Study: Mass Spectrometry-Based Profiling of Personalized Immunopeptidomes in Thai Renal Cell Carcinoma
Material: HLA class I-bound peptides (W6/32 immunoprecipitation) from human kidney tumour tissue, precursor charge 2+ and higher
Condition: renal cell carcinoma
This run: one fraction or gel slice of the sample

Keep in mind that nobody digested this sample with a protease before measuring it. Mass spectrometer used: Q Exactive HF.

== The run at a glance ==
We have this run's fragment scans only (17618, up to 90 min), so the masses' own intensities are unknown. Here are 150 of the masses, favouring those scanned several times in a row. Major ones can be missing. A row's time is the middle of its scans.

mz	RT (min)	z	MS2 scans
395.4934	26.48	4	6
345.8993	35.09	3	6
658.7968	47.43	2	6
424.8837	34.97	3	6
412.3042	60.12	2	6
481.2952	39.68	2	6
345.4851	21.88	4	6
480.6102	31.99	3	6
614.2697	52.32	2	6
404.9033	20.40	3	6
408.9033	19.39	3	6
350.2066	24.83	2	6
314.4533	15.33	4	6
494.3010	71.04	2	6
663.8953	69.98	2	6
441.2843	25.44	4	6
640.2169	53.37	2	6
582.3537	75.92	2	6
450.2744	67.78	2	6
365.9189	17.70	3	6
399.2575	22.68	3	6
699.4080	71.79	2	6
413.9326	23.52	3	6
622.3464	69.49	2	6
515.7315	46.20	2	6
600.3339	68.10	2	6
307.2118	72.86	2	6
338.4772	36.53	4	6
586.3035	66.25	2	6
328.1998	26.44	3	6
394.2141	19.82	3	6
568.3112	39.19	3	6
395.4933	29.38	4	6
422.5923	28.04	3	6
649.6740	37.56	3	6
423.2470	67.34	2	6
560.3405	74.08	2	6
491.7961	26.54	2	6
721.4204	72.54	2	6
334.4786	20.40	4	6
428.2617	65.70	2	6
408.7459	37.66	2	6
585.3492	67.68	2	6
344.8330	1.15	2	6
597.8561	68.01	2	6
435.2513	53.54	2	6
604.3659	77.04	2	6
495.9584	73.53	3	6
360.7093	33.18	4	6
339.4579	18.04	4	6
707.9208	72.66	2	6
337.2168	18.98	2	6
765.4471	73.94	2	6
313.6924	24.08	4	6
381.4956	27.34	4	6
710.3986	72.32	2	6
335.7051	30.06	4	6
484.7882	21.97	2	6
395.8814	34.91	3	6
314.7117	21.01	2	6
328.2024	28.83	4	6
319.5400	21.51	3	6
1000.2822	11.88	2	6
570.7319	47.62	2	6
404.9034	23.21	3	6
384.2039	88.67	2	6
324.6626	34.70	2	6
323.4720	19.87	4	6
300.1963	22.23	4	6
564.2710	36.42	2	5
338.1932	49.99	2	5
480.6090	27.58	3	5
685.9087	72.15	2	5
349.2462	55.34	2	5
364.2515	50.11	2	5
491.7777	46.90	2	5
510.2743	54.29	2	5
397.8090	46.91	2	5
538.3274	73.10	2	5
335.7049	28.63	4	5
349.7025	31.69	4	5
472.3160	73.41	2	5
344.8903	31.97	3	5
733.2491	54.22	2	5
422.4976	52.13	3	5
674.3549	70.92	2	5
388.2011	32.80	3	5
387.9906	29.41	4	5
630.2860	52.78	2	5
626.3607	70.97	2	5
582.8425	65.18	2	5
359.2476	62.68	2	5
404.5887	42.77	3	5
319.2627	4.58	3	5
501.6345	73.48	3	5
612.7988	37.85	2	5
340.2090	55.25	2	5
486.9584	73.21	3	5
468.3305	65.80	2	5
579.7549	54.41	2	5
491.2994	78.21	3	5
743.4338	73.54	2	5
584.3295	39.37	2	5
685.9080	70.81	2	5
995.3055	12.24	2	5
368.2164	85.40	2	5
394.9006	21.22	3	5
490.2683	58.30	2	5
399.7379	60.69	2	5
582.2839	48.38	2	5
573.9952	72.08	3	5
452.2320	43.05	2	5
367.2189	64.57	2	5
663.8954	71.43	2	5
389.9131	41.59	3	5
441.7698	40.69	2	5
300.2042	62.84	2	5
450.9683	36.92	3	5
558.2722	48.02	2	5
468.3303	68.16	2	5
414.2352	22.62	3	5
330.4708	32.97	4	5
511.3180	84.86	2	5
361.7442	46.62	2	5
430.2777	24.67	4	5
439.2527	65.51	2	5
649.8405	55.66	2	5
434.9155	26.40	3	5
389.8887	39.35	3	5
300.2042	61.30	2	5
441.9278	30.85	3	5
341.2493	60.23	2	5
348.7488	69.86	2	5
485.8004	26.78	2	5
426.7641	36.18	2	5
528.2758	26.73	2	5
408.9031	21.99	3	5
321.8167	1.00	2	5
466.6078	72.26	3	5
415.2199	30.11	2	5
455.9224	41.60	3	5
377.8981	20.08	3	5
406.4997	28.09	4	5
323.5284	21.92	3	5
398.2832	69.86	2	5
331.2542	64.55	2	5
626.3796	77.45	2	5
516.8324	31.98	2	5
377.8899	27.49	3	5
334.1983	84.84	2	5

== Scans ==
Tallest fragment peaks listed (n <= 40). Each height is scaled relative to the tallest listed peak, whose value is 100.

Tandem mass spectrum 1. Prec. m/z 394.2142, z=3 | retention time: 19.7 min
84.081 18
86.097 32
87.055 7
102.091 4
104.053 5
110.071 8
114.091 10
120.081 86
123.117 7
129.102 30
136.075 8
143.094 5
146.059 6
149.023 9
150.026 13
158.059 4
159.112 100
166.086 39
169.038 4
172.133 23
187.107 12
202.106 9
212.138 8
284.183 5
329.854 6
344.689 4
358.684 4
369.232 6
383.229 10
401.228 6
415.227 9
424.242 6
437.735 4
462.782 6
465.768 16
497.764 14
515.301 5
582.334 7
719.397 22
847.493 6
Ranking:
#1 SVM[Oxidation]KHRFLF 99%
Source protein: Aspartate aminotransferase, cytoplasmic (GOT1, P17174)
Annotation:
84.081 18 immonium K-17
86.097 32 immonium L/I
87.055 7 ?
102.091 4 ?
104.053 5 immonium M
110.071 8 immonium H
114.091 10 ?
120.081 86 immonium F
123.117 7 ?
129.102 30 ?
136.075 8 ?
143.094 5 ?
146.059 6 ?
149.023 9 ?
150.026 13 ?
158.059 4 ?
159.112 100 a2
166.086 39 y1
169.038 4 ?
172.133 23 ?
187.107 12 b2
202.106 9 ?
212.138 8 ?
284.183 5 ?
329.854 6 ?
344.689 4 ?
358.684 4 ?
369.232 6 ?
383.229 10 ?
401.228 6 ?
415.227 9 ?
424.242 6 y6(2+)
437.735 4 ?
462.782 6 ?
465.768 16 y7-64(2+)
497.764 14 y7(2+)
515.301 5 ?
582.334 7 y4
719.397 22 y5
847.493 6 y6

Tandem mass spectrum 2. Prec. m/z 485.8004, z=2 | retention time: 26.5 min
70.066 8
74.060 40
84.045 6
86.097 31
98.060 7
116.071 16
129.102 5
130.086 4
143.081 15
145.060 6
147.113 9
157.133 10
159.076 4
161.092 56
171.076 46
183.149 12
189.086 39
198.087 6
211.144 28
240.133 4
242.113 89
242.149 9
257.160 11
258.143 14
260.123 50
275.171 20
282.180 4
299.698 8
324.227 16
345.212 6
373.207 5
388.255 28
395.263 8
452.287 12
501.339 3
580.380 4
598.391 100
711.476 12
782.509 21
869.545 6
Ranking:
#1 TSALPIIQK 99%
Source protein: Perilipin-2 (PLIN2, Q99541)
Annotation:
70.066 8 immonium P
74.060 40 a1
84.045 6 immonium Q-17
86.097 31 immonium L/I
98.060 7 ?
116.071 16 ?
129.102 5 y1-18
130.086 4 y1-17
143.081 15 ?
145.060 6 ?
147.113 9 y1
157.133 10 ?
159.076 4 internal SA
161.092 56 a2
171.076 46 b2-18
183.149 12 internal LP-28
189.086 39 b2
198.087 6 ?
211.144 28 internal LP
240.133 4 ?
242.113 89 b3-18
242.149 9 internal IQ
257.160 11 y2-18
258.143 14 y2-17
260.123 50 b3
275.171 20 y2
282.180 4 internal ALP
299.698 8 y5(2+)
324.227 16 internal LPI
345.212 6 a4
373.207 5 b4
388.255 28 y3
395.263 8 internal ALPI
452.287 12 internal PIIQ
501.339 3 y4
580.380 4 ?
598.391 100 y5
711.476 12 y6
782.509 21 y7
869.545 6 y8

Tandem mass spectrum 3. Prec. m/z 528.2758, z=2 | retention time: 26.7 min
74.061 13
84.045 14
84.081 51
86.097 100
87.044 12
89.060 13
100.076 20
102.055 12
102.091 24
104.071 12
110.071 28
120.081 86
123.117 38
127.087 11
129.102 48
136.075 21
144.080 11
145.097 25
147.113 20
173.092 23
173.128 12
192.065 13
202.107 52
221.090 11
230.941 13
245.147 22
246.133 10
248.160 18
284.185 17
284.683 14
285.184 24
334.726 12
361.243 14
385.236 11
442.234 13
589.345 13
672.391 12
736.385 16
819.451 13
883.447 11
Ranking:
#1 ATFM[Oxidation]EVLTK 99%
Source protein: Neurofibromin (NF1, P21359)
Annotation:
74.061 13 immonium T
84.045 14 immonium E-18
84.081 51 immonium K-17
86.097 100 immonium L/I
87.044 12 ?
89.060 13 ?
100.076 20 ?
102.055 12 immonium E
102.091 24 ?
104.071 12 ?
110.071 28 ?
120.081 86 immonium F
123.117 38 ?
127.087 11 ?
129.102 48 y1-18
136.075 21 ?
144.080 11 ?
145.097 25 a2
147.113 20 y1
173.092 23 b2
173.128 12 ?
192.065 13 ?
202.107 52 ?
221.090 11 ?
230.941 13 ?
245.147 22 ?
246.133 10 ?
248.160 18 y2
284.185 17 ?
284.683 14 ?
285.184 24 ?
334.726 12 ?
361.243 14 y3
385.236 11 ?
442.234 13 y7(2+)
589.345 13 y5
672.391 12 y6-64
736.385 16 y6
819.451 13 y7-64
883.447 11 y7

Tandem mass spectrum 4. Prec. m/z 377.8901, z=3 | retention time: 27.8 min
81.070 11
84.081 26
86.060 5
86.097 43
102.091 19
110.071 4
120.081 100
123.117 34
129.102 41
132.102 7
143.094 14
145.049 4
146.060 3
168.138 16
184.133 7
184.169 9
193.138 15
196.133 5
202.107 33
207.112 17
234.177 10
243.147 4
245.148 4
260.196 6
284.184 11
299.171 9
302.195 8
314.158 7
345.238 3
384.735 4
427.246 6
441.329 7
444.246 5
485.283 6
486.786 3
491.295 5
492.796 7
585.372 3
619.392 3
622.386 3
Ranking:
#1 FSFKKSFKL 99%
Source protein: Myristoylated alanine-rich C-kinase substrate (MARCKS, P29966)
Annotation:
81.070 11 ?
84.081 26 immonium K-17
86.060 5 ?
86.097 43 immonium L/I
102.091 19 ?
110.071 4 ?
120.081 100 immonium F
123.117 34 ?
129.102 41 ?
132.102 7 y1
143.094 14 ?
145.049 4 ?
146.060 3 ?
168.138 16 ?
184.133 7 ?
184.169 9 ?
193.138 15 ?
196.133 5 ?
202.107 33 ?
207.112 17 a2
234.177 10 ?
243.147 4 ?
245.148 4 ?
260.196 6 y2
284.184 11 ?
299.171 9 ?
302.195 8 ?
314.158 7 ?
345.238 3 ?
384.735 4 ?
427.246 6 ?
441.329 7 ?
444.246 5 ?
485.283 6 ?
486.786 3 ?
491.295 5 internal SFKK
492.796 7 y8(2+)
585.372 3 ?
619.392 3 ?
622.386 3 y5

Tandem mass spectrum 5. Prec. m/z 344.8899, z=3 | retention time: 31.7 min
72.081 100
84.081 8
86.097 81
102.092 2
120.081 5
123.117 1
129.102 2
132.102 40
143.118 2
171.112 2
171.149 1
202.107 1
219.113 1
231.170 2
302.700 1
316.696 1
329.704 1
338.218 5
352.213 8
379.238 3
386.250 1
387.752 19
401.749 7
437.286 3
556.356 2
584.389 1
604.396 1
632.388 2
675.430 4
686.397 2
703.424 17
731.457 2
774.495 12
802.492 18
Ranking:
#1 KTRVFAVVI 99%
Source protein: Collagen alpha-2(VI) chain (COL6A2, P12110)
Annotation:
72.081 100 immonium V
84.081 8 immonium K-17
86.097 81 immonium L/I
102.092 2 ?
120.081 5 immonium F
123.117 1 ?
129.102 2 ?
132.102 40 y1
143.118 2 internal AV-28
171.112 2 internal AV
171.149 1 ?
202.107 1 ?
219.113 1 internal FA
231.170 2 y2
302.700 1 ?
316.696 1 b5(2+)
329.704 1 ?
338.218 5 ?
352.213 8 b6(2+)
379.238 3 ?
386.250 1 b3
387.752 19 ?
401.749 7 b7(2+)
437.286 3 ?
556.356 2 ?
584.389 1 ?
604.396 1 a5
632.388 2 b5
675.430 4 a6
686.397 2 b6-17
703.424 17 b6
731.457 2 ?
774.495 12 a7
802.492 18 b7

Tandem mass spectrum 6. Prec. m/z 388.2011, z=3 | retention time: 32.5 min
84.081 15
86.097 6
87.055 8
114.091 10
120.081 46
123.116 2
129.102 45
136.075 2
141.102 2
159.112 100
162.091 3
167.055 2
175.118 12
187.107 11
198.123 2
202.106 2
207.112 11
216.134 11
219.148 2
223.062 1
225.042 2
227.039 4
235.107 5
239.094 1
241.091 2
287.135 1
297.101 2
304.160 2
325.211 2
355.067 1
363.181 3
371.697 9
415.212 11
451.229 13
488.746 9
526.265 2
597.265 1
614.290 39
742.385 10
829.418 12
Ranking:
#1 SVFSKYFER 99%
Source protein: Antiviral innate immune response receptor RIG-I (RIGI, O95786)
Annotation:
84.081 15 immonium K-17
86.097 6 ?
87.055 8 ?
114.091 10 ?
120.081 46 immonium F
123.116 2 ?
129.102 45 ?
136.075 2 immonium Y
141.102 2 ?
159.112 100 a2
162.091 3 ?
167.055 2 ?
175.118 12 y1
187.107 11 b2
198.123 2 internal SK-18
202.106 2 ?
207.112 11 internal FS-28
216.134 11 internal SK
219.148 2 ?
223.062 1 ?
225.042 2 ?
227.039 4 ?
235.107 5 internal FS
239.094 1 ?
241.091 2 ?
287.135 1 y2-17
297.101 2 ?
304.160 2 y2
325.211 2 ?
355.067 1 ?
363.181 3 y5-17(2+)
371.697 9 y5(2+)
415.212 11 y6(2+)
451.229 13 y3
488.746 9 y7(2+)
526.265 2 internal FSKY
597.265 1 y4-17
614.290 39 y4
742.385 10 y5
829.418 12 y6

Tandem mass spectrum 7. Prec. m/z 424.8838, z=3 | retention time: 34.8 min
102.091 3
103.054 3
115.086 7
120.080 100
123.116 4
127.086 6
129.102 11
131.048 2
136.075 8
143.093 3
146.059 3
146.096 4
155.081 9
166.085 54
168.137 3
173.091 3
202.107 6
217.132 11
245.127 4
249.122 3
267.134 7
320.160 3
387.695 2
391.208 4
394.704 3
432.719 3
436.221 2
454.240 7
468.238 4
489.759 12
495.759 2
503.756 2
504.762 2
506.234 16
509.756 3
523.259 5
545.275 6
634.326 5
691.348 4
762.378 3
Ranking:
#1 RSFDKGPFATF 99%
Source protein: WD repeat-containing protein 82 (WDR82, Q6UXN9)
Annotation:
102.091 3 ?
103.054 3 ?
115.086 7 ?
120.080 100 immonium F
123.116 4 ?
127.086 6 internal GP-28
129.102 11 ?
131.048 2 ?
136.075 8 ?
143.093 3 ?
146.059 3 ?
146.096 4 ?
155.081 9 internal GP
166.085 54 y1
168.137 3 ?
173.091 3 internal AT
202.107 6 ?
217.132 11 internal PF-28
245.127 4 internal PF
249.122 3 y2-18
267.134 7 y2
320.160 3 y3-18
387.695 2 ?
391.208 4 b3
394.704 3 b7(2+)
432.719 3 y8-18(2+)
436.221 2 ?
454.240 7 ?
468.238 4 b8(2+)
489.759 12 ?
495.759 2 ?
503.756 2 b9(2+)
504.762 2 ?
506.234 16 b4
509.756 3 ?
523.259 5 ?
545.275 6 b10-18(2+)
634.326 5 b5
691.348 4 b6
762.378 3 ?

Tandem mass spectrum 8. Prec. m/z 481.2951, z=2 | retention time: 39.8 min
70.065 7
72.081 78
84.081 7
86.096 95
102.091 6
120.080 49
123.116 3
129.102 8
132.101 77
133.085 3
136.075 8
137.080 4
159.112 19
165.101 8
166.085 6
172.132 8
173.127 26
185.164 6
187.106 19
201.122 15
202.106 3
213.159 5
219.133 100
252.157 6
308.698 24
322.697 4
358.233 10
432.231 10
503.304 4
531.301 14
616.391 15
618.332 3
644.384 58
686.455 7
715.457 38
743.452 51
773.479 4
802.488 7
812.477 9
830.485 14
Ranking:
#1 FQRVLVSL 99%
Source protein: Annexin A4 (ANXA4, P09525)
Annotation:
70.065 7 ?
72.081 78 immonium V
84.081 7 ?
86.096 95 immonium L/I
102.091 6 ?
120.080 49 immonium F
123.116 3 ?
129.102 8 ?
132.101 77 y1
133.085 3 ?
136.075 8 ?
137.080 4 ?
159.112 19 internal VS-28
165.101 8 ?
166.085 6 ?
172.132 8 ?
173.127 26 ?
185.164 6 internal VL-28
187.106 19 internal VS
201.122 15 y2-18
202.106 3 ?
213.159 5 internal VL
219.133 100 y2
252.157 6 ?
308.698 24 ?
322.697 4 b5(2+)
358.233 10 ?
432.231 10 b3
503.304 4 a4
531.301 14 b4
616.391 15 a5
618.332 3 ?
644.384 58 b5
686.455 7 y6
715.457 38 a6
743.452 51 b6
773.479 4 ?
802.488 7 a7
812.477 9 b7-18
830.485 14 b7

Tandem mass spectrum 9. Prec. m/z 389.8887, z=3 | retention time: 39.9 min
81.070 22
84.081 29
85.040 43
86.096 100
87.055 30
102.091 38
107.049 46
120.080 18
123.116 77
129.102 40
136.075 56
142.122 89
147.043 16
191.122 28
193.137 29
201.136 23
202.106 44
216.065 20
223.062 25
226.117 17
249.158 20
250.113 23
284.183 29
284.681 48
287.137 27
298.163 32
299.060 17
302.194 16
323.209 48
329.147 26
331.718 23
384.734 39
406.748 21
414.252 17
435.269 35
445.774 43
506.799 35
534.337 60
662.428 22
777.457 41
Ranking:
#1 NYIDKVRFL 99%
Source protein: Vimentin (VIM, P08670)
Annotation:
81.070 22 ?
84.081 29 immonium K-17
85.040 43 ?
86.096 100 immonium L/I
87.055 30 a1
102.091 38 ?
107.049 46 ?
120.080 18 immonium F
123.116 77 ?
129.102 40 ?
136.075 56 immonium Y
142.122 89 ?
147.043 16 ?
191.122 28 ?
193.137 29 ?
201.136 23 ?
202.106 44 ?
216.065 20 ?
223.062 25 ?
226.117 17 ?
249.158 20 ?
250.113 23 ?
284.183 29 ?
284.681 48 ?
287.137 27 ?
298.163 32 ?
299.060 17 ?
302.194 16 ?
323.209 48 y5-17(2+)
329.147 26 ?
331.718 23 y5(2+)
384.734 39 ?
406.748 21 ?
414.252 17 ?
435.269 35 y3
445.774 43 y7(2+)
506.799 35 ?
534.337 60 y4
662.428 22 y5
777.457 41 y6

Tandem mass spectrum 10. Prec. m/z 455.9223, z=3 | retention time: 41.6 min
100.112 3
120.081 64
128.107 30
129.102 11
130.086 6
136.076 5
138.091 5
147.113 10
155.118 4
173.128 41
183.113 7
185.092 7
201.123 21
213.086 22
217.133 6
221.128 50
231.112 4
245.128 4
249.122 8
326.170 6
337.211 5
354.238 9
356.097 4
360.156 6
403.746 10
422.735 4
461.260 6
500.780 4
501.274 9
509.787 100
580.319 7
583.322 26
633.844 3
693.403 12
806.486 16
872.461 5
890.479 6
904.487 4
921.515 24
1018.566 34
Ranking:
#1 VTFPDIIRNYK 99%
Source protein: Signal transducer and activator of transcription 1-alpha/beta (STAT1, P42224)
Annotation:
100.112 3 ?
120.081 64 immonium F
128.107 30 ?
129.102 11 y1-18
130.086 6 y1-17
136.076 5 immonium Y
138.091 5 ?
147.113 10 y1
155.118 4 ?
173.128 41 a2
183.113 7 b2-18
185.092 7 internal PD-28
201.123 21 b2
213.086 22 internal PD
217.133 6 internal FP-28
221.128 50 internal TF-28
231.112 4 internal TF-18
245.128 4 internal FP
249.122 8 internal TF
326.170 6 internal PDI
337.211 5 ?
354.238 9 ?
356.097 4 ?
360.156 6 internal FPD
403.746 10 y6(2+)
422.735 4 ?
461.260 6 y7(2+)
500.780 4 y8-18(2+)
501.274 9 y8-17(2+)
509.787 100 y8(2+)
580.319 7 y4
583.322 26 y9(2+)
633.844 3 y10(2+)
693.403 12 y5
806.486 16 y6
872.461 5 ?
890.479 6 ?
904.487 4 y7-17
921.515 24 y7
1018.566 34 y8

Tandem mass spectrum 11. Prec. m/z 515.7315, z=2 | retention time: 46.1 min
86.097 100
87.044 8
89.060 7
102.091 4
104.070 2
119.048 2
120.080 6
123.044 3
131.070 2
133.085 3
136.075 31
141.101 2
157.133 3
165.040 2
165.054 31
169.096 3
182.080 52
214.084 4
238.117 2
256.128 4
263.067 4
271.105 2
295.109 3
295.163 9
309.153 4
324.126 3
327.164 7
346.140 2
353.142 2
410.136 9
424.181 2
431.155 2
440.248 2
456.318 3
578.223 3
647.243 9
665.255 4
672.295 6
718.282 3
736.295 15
Ranking:
#1 FM[Oxidation]DPASALY 99%
Source protein: Proteasome subunit beta type-4 (PSMB4, P28070)
Annotation:
86.097 100 immonium L/I
87.044 8 ?
89.060 7 ?
102.091 4 ?
104.070 2 ?
119.048 2 ?
120.080 6 immonium F
123.044 3 ?
131.070 2 ?
133.085 3 ?
136.075 31 immonium Y
141.101 2 internal PA-28
157.133 3 ?
165.040 2 ?
165.054 31 ?
169.096 3 internal PA
182.080 52 y1
214.084 4 ?
238.117 2 internal PAS-18
256.128 4 internal PAS
263.067 4 internal M[Oxidation]D
271.105 2 ?
295.109 3 b2
295.163 9 y2
309.153 4 ?
324.126 3 ?
327.164 7 internal PASA
346.140 2 b3-64
353.142 2 ?
410.136 9 b3
424.181 2 ?
431.155 2 internal M[Oxidation]DPA
440.248 2 internal PASAL
456.318 3 ?
578.223 3 b5
647.243 9 b6-18
665.255 4 b6
672.295 6 b7-64
718.282 3 b7-18
736.295 15 b7

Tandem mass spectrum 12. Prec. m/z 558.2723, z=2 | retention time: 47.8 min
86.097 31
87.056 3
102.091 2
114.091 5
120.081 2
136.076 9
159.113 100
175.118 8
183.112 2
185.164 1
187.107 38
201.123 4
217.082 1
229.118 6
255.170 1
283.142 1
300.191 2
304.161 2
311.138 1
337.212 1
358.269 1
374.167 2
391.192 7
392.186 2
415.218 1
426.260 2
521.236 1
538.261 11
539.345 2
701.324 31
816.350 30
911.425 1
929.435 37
Ranking:
#1 SVLDYFSER 99%
Source protein: Mediator of RNA polymerase II transcription subunit 6 (MED6, O75586)
Annotation:
86.097 31 immonium L/I
87.056 3 ?
102.091 2 ?
114.091 5 ?
120.081 2 immonium F
136.076 9 immonium Y
159.113 100 a2
175.118 8 y1
183.112 2 ?
185.164 1 ?
187.107 38 b2
201.123 4 internal LD-28
217.082 1 internal SE
229.118 6 internal LD
255.170 1 ?
283.142 1 internal YF-28
300.191 2 b3
304.161 2 y2
311.138 1 internal YF
337.212 1 ?
358.269 1 ?
374.167 2 y3-17
391.192 7 y3
392.186 2 internal LDY
415.218 1 b4
426.260 2 ?
521.236 1 y4-17
538.261 11 y4
539.345 2 ?
701.324 31 y5
816.350 30 y6
911.425 1 y7-18
929.435 37 y7

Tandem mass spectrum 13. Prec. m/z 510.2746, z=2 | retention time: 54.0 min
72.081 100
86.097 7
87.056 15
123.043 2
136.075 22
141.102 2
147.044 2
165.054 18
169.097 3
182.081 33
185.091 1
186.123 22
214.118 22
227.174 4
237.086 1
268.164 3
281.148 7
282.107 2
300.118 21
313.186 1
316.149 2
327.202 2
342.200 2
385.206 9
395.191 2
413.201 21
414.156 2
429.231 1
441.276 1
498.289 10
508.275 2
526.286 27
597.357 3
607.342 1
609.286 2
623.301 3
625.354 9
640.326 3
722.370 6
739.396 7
Ranking:
#1 PSDLLVNVY 99%
Source protein: Protein rogdi homolog (ROGDI, Q9GZN7)
Annotation:
72.081 100 immonium V
86.097 7 immonium L/I
87.056 15 immonium N
123.043 2 ?
136.075 22 immonium Y
141.102 2 ?
147.044 2 ?
165.054 18 ?
169.097 3 ?
182.081 33 y1
185.091 1 b2
186.123 22 internal VN-28
214.118 22 internal VN
227.174 4 internal LL
237.086 1 ?
268.164 3 ?
281.148 7 y2
282.107 2 b3-18
300.118 21 b3
313.186 1 internal VNV
316.149 2 internal SDL
327.202 2 internal LVN
342.200 2 internal DLL
385.206 9 a4
395.191 2 y3
413.201 21 b4
414.156 2 ?
429.231 1 internal SDLL
441.276 1 internal DLLV
498.289 10 a5
508.275 2 b5-18
526.286 27 b5
597.357 3 a6
607.342 1 y5
609.286 2 ?
623.301 3 ?
625.354 9 b6
640.326 3 ?
722.370 6 b7-17
739.396 7 b7

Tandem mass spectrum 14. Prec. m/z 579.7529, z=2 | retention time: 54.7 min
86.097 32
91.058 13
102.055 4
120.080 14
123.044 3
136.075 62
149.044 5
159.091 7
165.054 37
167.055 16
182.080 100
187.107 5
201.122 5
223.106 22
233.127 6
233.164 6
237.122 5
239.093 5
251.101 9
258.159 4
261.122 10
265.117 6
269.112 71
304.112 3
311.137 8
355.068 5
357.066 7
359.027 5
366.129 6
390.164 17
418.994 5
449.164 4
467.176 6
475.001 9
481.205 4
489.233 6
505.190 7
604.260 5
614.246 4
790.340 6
Ranking:
#1 YTSDYFISY 99%
Source protein: Protein C-ets-1 (ETS1, P14921)
Annotation:
86.097 32 immonium L/I
91.058 13 ?
102.055 4 ?
120.080 14 immonium F
123.044 3 ?
136.075 62 immonium Y
149.044 5 ?
159.091 7 ?
165.054 37 ?
167.055 16 ?
182.080 100 y1
187.107 5 ?
201.122 5 internal IS
223.106 22 ?
233.127 6 ?
233.164 6 ?
237.122 5 a2
239.093 5 ?
251.101 9 y2-18
258.159 4 ?
261.122 10 ?
265.117 6 b2
269.112 71 y2
304.112 3 internal TSD
311.137 8 internal YF
355.068 5 ?
357.066 7 ?
359.027 5 ?
366.129 6 internal SDY
390.164 17 ?
418.994 5 ?
449.164 4 b4-18
467.176 6 b4
475.001 9 ?
481.205 4 ?
489.233 6 ?
505.190 7 ?
604.260 5 ?
614.246 4 ?
790.340 6 ?

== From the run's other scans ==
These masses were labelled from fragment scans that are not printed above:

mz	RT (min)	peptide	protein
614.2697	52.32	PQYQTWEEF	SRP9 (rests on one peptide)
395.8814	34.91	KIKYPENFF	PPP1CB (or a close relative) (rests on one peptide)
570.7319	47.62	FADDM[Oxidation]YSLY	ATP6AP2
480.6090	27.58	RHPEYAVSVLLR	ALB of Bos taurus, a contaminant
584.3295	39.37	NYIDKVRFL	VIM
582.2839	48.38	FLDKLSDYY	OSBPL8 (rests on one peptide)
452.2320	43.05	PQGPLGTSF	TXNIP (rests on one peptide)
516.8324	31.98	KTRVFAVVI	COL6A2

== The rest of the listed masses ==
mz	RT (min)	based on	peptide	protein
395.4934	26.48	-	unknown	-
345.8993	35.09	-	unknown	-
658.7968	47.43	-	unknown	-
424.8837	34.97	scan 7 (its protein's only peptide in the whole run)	RSFDKGPFATF	WDR82 (rests on one peptide)
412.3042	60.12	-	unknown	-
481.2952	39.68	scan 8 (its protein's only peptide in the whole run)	FQRVLVSL	ANXA4 (rests on one peptide)
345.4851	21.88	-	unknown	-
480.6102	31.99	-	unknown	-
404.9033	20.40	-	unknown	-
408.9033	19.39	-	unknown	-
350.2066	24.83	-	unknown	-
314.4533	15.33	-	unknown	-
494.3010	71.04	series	likely an ethoxylated polymer, one of a series 44.026 Da apart in neutral mass	-
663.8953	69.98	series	likely an ethoxylated polymer, one of a series 44.026 Da apart in neutral mass	-
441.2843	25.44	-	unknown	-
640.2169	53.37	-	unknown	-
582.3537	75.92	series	likely an ethoxylated polymer, one of a series 44.026 Da apart in neutral mass	-
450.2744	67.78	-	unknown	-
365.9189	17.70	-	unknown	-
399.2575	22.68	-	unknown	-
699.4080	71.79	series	likely an ethoxylated polymer, one of a series 44.026 Da apart in neutral mass	-
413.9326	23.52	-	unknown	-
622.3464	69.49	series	likely an ethoxylated polymer, one of a series 44.026 Da apart in neutral mass	-
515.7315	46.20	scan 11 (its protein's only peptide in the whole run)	FM[Oxidation]DPASALY	PSMB4 (rests on one peptide)
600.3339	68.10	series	likely an ethoxylated polymer, one of a series 44.026 Da apart in neutral mass	-
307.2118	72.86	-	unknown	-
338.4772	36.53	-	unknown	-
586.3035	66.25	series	likely an ethoxylated polymer, one of a series 44.026 Da apart in neutral mass	-
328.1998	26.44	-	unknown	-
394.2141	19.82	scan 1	SVM[Oxidation]KHRFLF	GOT1
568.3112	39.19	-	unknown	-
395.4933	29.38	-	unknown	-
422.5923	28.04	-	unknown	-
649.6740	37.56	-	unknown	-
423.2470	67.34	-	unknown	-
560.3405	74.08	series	likely an ethoxylated polymer, one of a series 44.026 Da apart in neutral mass	-
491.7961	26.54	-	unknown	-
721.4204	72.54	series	likely an ethoxylated polymer, one of a series 44.026 Da apart in neutral mass	-
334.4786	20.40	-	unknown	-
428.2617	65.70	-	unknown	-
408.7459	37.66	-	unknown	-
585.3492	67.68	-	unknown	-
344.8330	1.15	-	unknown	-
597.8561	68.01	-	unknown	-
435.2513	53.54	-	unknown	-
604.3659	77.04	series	likely an ethoxylated polymer, one of a series 44.026 Da apart in neutral mass	-
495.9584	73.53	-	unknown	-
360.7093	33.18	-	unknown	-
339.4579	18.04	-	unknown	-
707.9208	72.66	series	likely an ethoxylated polymer, one of a series 44.026 Da apart in neutral mass	-
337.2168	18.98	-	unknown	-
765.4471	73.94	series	likely an ethoxylated polymer, one of a series 44.026 Da apart in neutral mass	-
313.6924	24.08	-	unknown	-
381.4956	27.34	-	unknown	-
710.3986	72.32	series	likely an ethoxylated polymer, one of a series 44.026 Da apart in neutral mass	-
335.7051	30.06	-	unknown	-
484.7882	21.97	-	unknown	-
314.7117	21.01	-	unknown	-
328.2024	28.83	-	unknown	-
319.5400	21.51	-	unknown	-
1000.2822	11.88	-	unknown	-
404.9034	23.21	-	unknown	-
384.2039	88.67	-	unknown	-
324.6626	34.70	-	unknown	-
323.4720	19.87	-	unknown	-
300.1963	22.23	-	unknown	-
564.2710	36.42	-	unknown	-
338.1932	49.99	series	likely an ethoxylated polymer, one of a series 44.026 Da apart in neutral mass	-
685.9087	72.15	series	likely an ethoxylated polymer, one of a series 44.026 Da apart in neutral mass	-
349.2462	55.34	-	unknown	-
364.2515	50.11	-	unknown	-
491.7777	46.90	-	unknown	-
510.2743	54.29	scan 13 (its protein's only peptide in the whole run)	PSDLLVNVY	ROGDI (rests on one peptide)
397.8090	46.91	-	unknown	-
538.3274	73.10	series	likely an ethoxylated polymer, one of a series 44.026 Da apart in neutral mass	-
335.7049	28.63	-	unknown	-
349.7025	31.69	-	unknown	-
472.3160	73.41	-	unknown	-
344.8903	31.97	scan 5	KTRVFAVVI	COL6A2
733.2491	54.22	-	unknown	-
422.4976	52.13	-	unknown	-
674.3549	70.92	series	likely an ethoxylated polymer, one of a series 44.026 Da apart in neutral mass	-
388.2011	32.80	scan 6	SVFSKYFER	RIGI
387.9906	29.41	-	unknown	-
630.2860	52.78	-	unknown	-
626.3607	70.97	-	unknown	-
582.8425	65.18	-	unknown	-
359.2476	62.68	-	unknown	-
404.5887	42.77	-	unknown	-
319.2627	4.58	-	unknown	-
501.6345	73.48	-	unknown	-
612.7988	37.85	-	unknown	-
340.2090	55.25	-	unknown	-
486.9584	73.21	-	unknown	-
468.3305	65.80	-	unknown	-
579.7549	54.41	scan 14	YTSDYFISY	ETS1
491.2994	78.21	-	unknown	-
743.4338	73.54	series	likely an ethoxylated polymer, one of a series 44.026 Da apart in neutral mass	-
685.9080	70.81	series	likely an ethoxylated polymer, one of a series 44.026 Da apart in neutral mass	-
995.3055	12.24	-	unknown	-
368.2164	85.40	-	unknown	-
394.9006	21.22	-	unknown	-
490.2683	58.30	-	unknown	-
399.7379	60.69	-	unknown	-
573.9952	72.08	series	likely an ethoxylated polymer, one of a series 44.026 Da apart in neutral mass	-
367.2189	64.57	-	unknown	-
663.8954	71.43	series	likely an ethoxylated polymer, one of a series 44.026 Da apart in neutral mass	-
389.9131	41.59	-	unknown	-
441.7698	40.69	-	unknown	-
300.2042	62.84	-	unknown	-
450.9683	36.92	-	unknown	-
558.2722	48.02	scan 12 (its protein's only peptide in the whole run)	SVLDYFSER	MED6 (rests on one peptide)
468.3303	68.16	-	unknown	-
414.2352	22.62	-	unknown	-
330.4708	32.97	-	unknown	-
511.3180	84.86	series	likely an ethoxylated polymer, one of a series 44.026 Da apart in neutral mass	-
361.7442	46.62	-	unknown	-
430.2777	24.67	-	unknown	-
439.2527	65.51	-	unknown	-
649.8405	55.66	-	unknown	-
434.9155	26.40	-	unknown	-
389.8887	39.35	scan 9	NYIDKVRFL	VIM
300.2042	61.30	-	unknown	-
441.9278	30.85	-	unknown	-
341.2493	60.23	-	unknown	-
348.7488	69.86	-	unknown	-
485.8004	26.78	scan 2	TSALPIIQK	PLIN2
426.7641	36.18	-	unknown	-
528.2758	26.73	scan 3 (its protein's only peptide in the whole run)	ATFM[Oxidation]EVLTK	NF1 (rests on one peptide)
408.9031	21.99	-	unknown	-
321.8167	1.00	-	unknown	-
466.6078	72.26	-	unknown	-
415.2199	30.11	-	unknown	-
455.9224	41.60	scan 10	VTFPDIIRNYK	STAT1
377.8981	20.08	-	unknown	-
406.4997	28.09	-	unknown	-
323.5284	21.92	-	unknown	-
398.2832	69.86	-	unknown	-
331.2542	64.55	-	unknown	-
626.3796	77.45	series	likely an ethoxylated polymer, one of a series 44.026 Da apart in neutral mass	-
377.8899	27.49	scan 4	FSFKKSFKL	MARCKS
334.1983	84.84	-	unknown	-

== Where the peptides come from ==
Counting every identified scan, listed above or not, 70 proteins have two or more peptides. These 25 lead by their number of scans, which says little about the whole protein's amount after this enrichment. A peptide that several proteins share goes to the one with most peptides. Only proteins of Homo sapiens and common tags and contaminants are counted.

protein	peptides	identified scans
Dynein light chain roadblock-type 1 (DYNLRB1, Q9NP97)	2	32
Annexin A11 (ANXA11, P50995)	2	15
Glutathione peroxidase 3 (GPX3, P22352)	3	13
26S proteasome non-ATPase regulatory subunit 14 (PSMD14, O00487)	2	13
Collagen alpha-2(VI) chain (COL6A2, P12110)	2	12
Albumin (ALB, P02769, Bos taurus), a common contaminant	6	11
HLA class I histocompatibility antigen, A alpha chain (HLA-A, P04439)	3	10
Vimentin (VIM, P08670)	2	10
Filamin-A (FLNA, P21333)	3	9
Nesprin-2 (SYNE2, Q8WXH0)	3	9
Renin receptor (ATP6AP2, O75787)	2	9
Ribosomal biogenesis protein LAS1L (LAS1L, Q9Y4W2)	2	9
Neuroblast differentiation-associated protein AHNAK (AHNAK, Q09666)	5	8
ATP-dependent RNA helicase DDX24 (DDX24, Q9GZR7)	2	8
Signal transducer and activator of transcription 1-alpha/beta (STAT1, P42224)	3	7
Antiviral innate immune response receptor RIG-I (RIGI, O95786)	2	7
Hemoglobin subunit alpha (HBA1, P69905)	2	7
Perilipin-2 (PLIN2, Q99541)	2	7
KN motif and ankyrin repeat domain-containing protein 2 (KANK2, Q63ZY3)	2	6
Beta-galactosidase (GLB1, P16278)	2	6
AP-1 complex subunit beta-1 (AP1B1, Q10567)	4	5
Myosin-9 (MYH9, P35579)	3	5
Translocating chain-associated membrane protein 1 (TRAM1, Q15629)	3	5
Integrin alpha-V (ITGAV, P06756)	3	5
Aspartate aminotransferase, cytoplasmic (GOT1, P17174)	2	5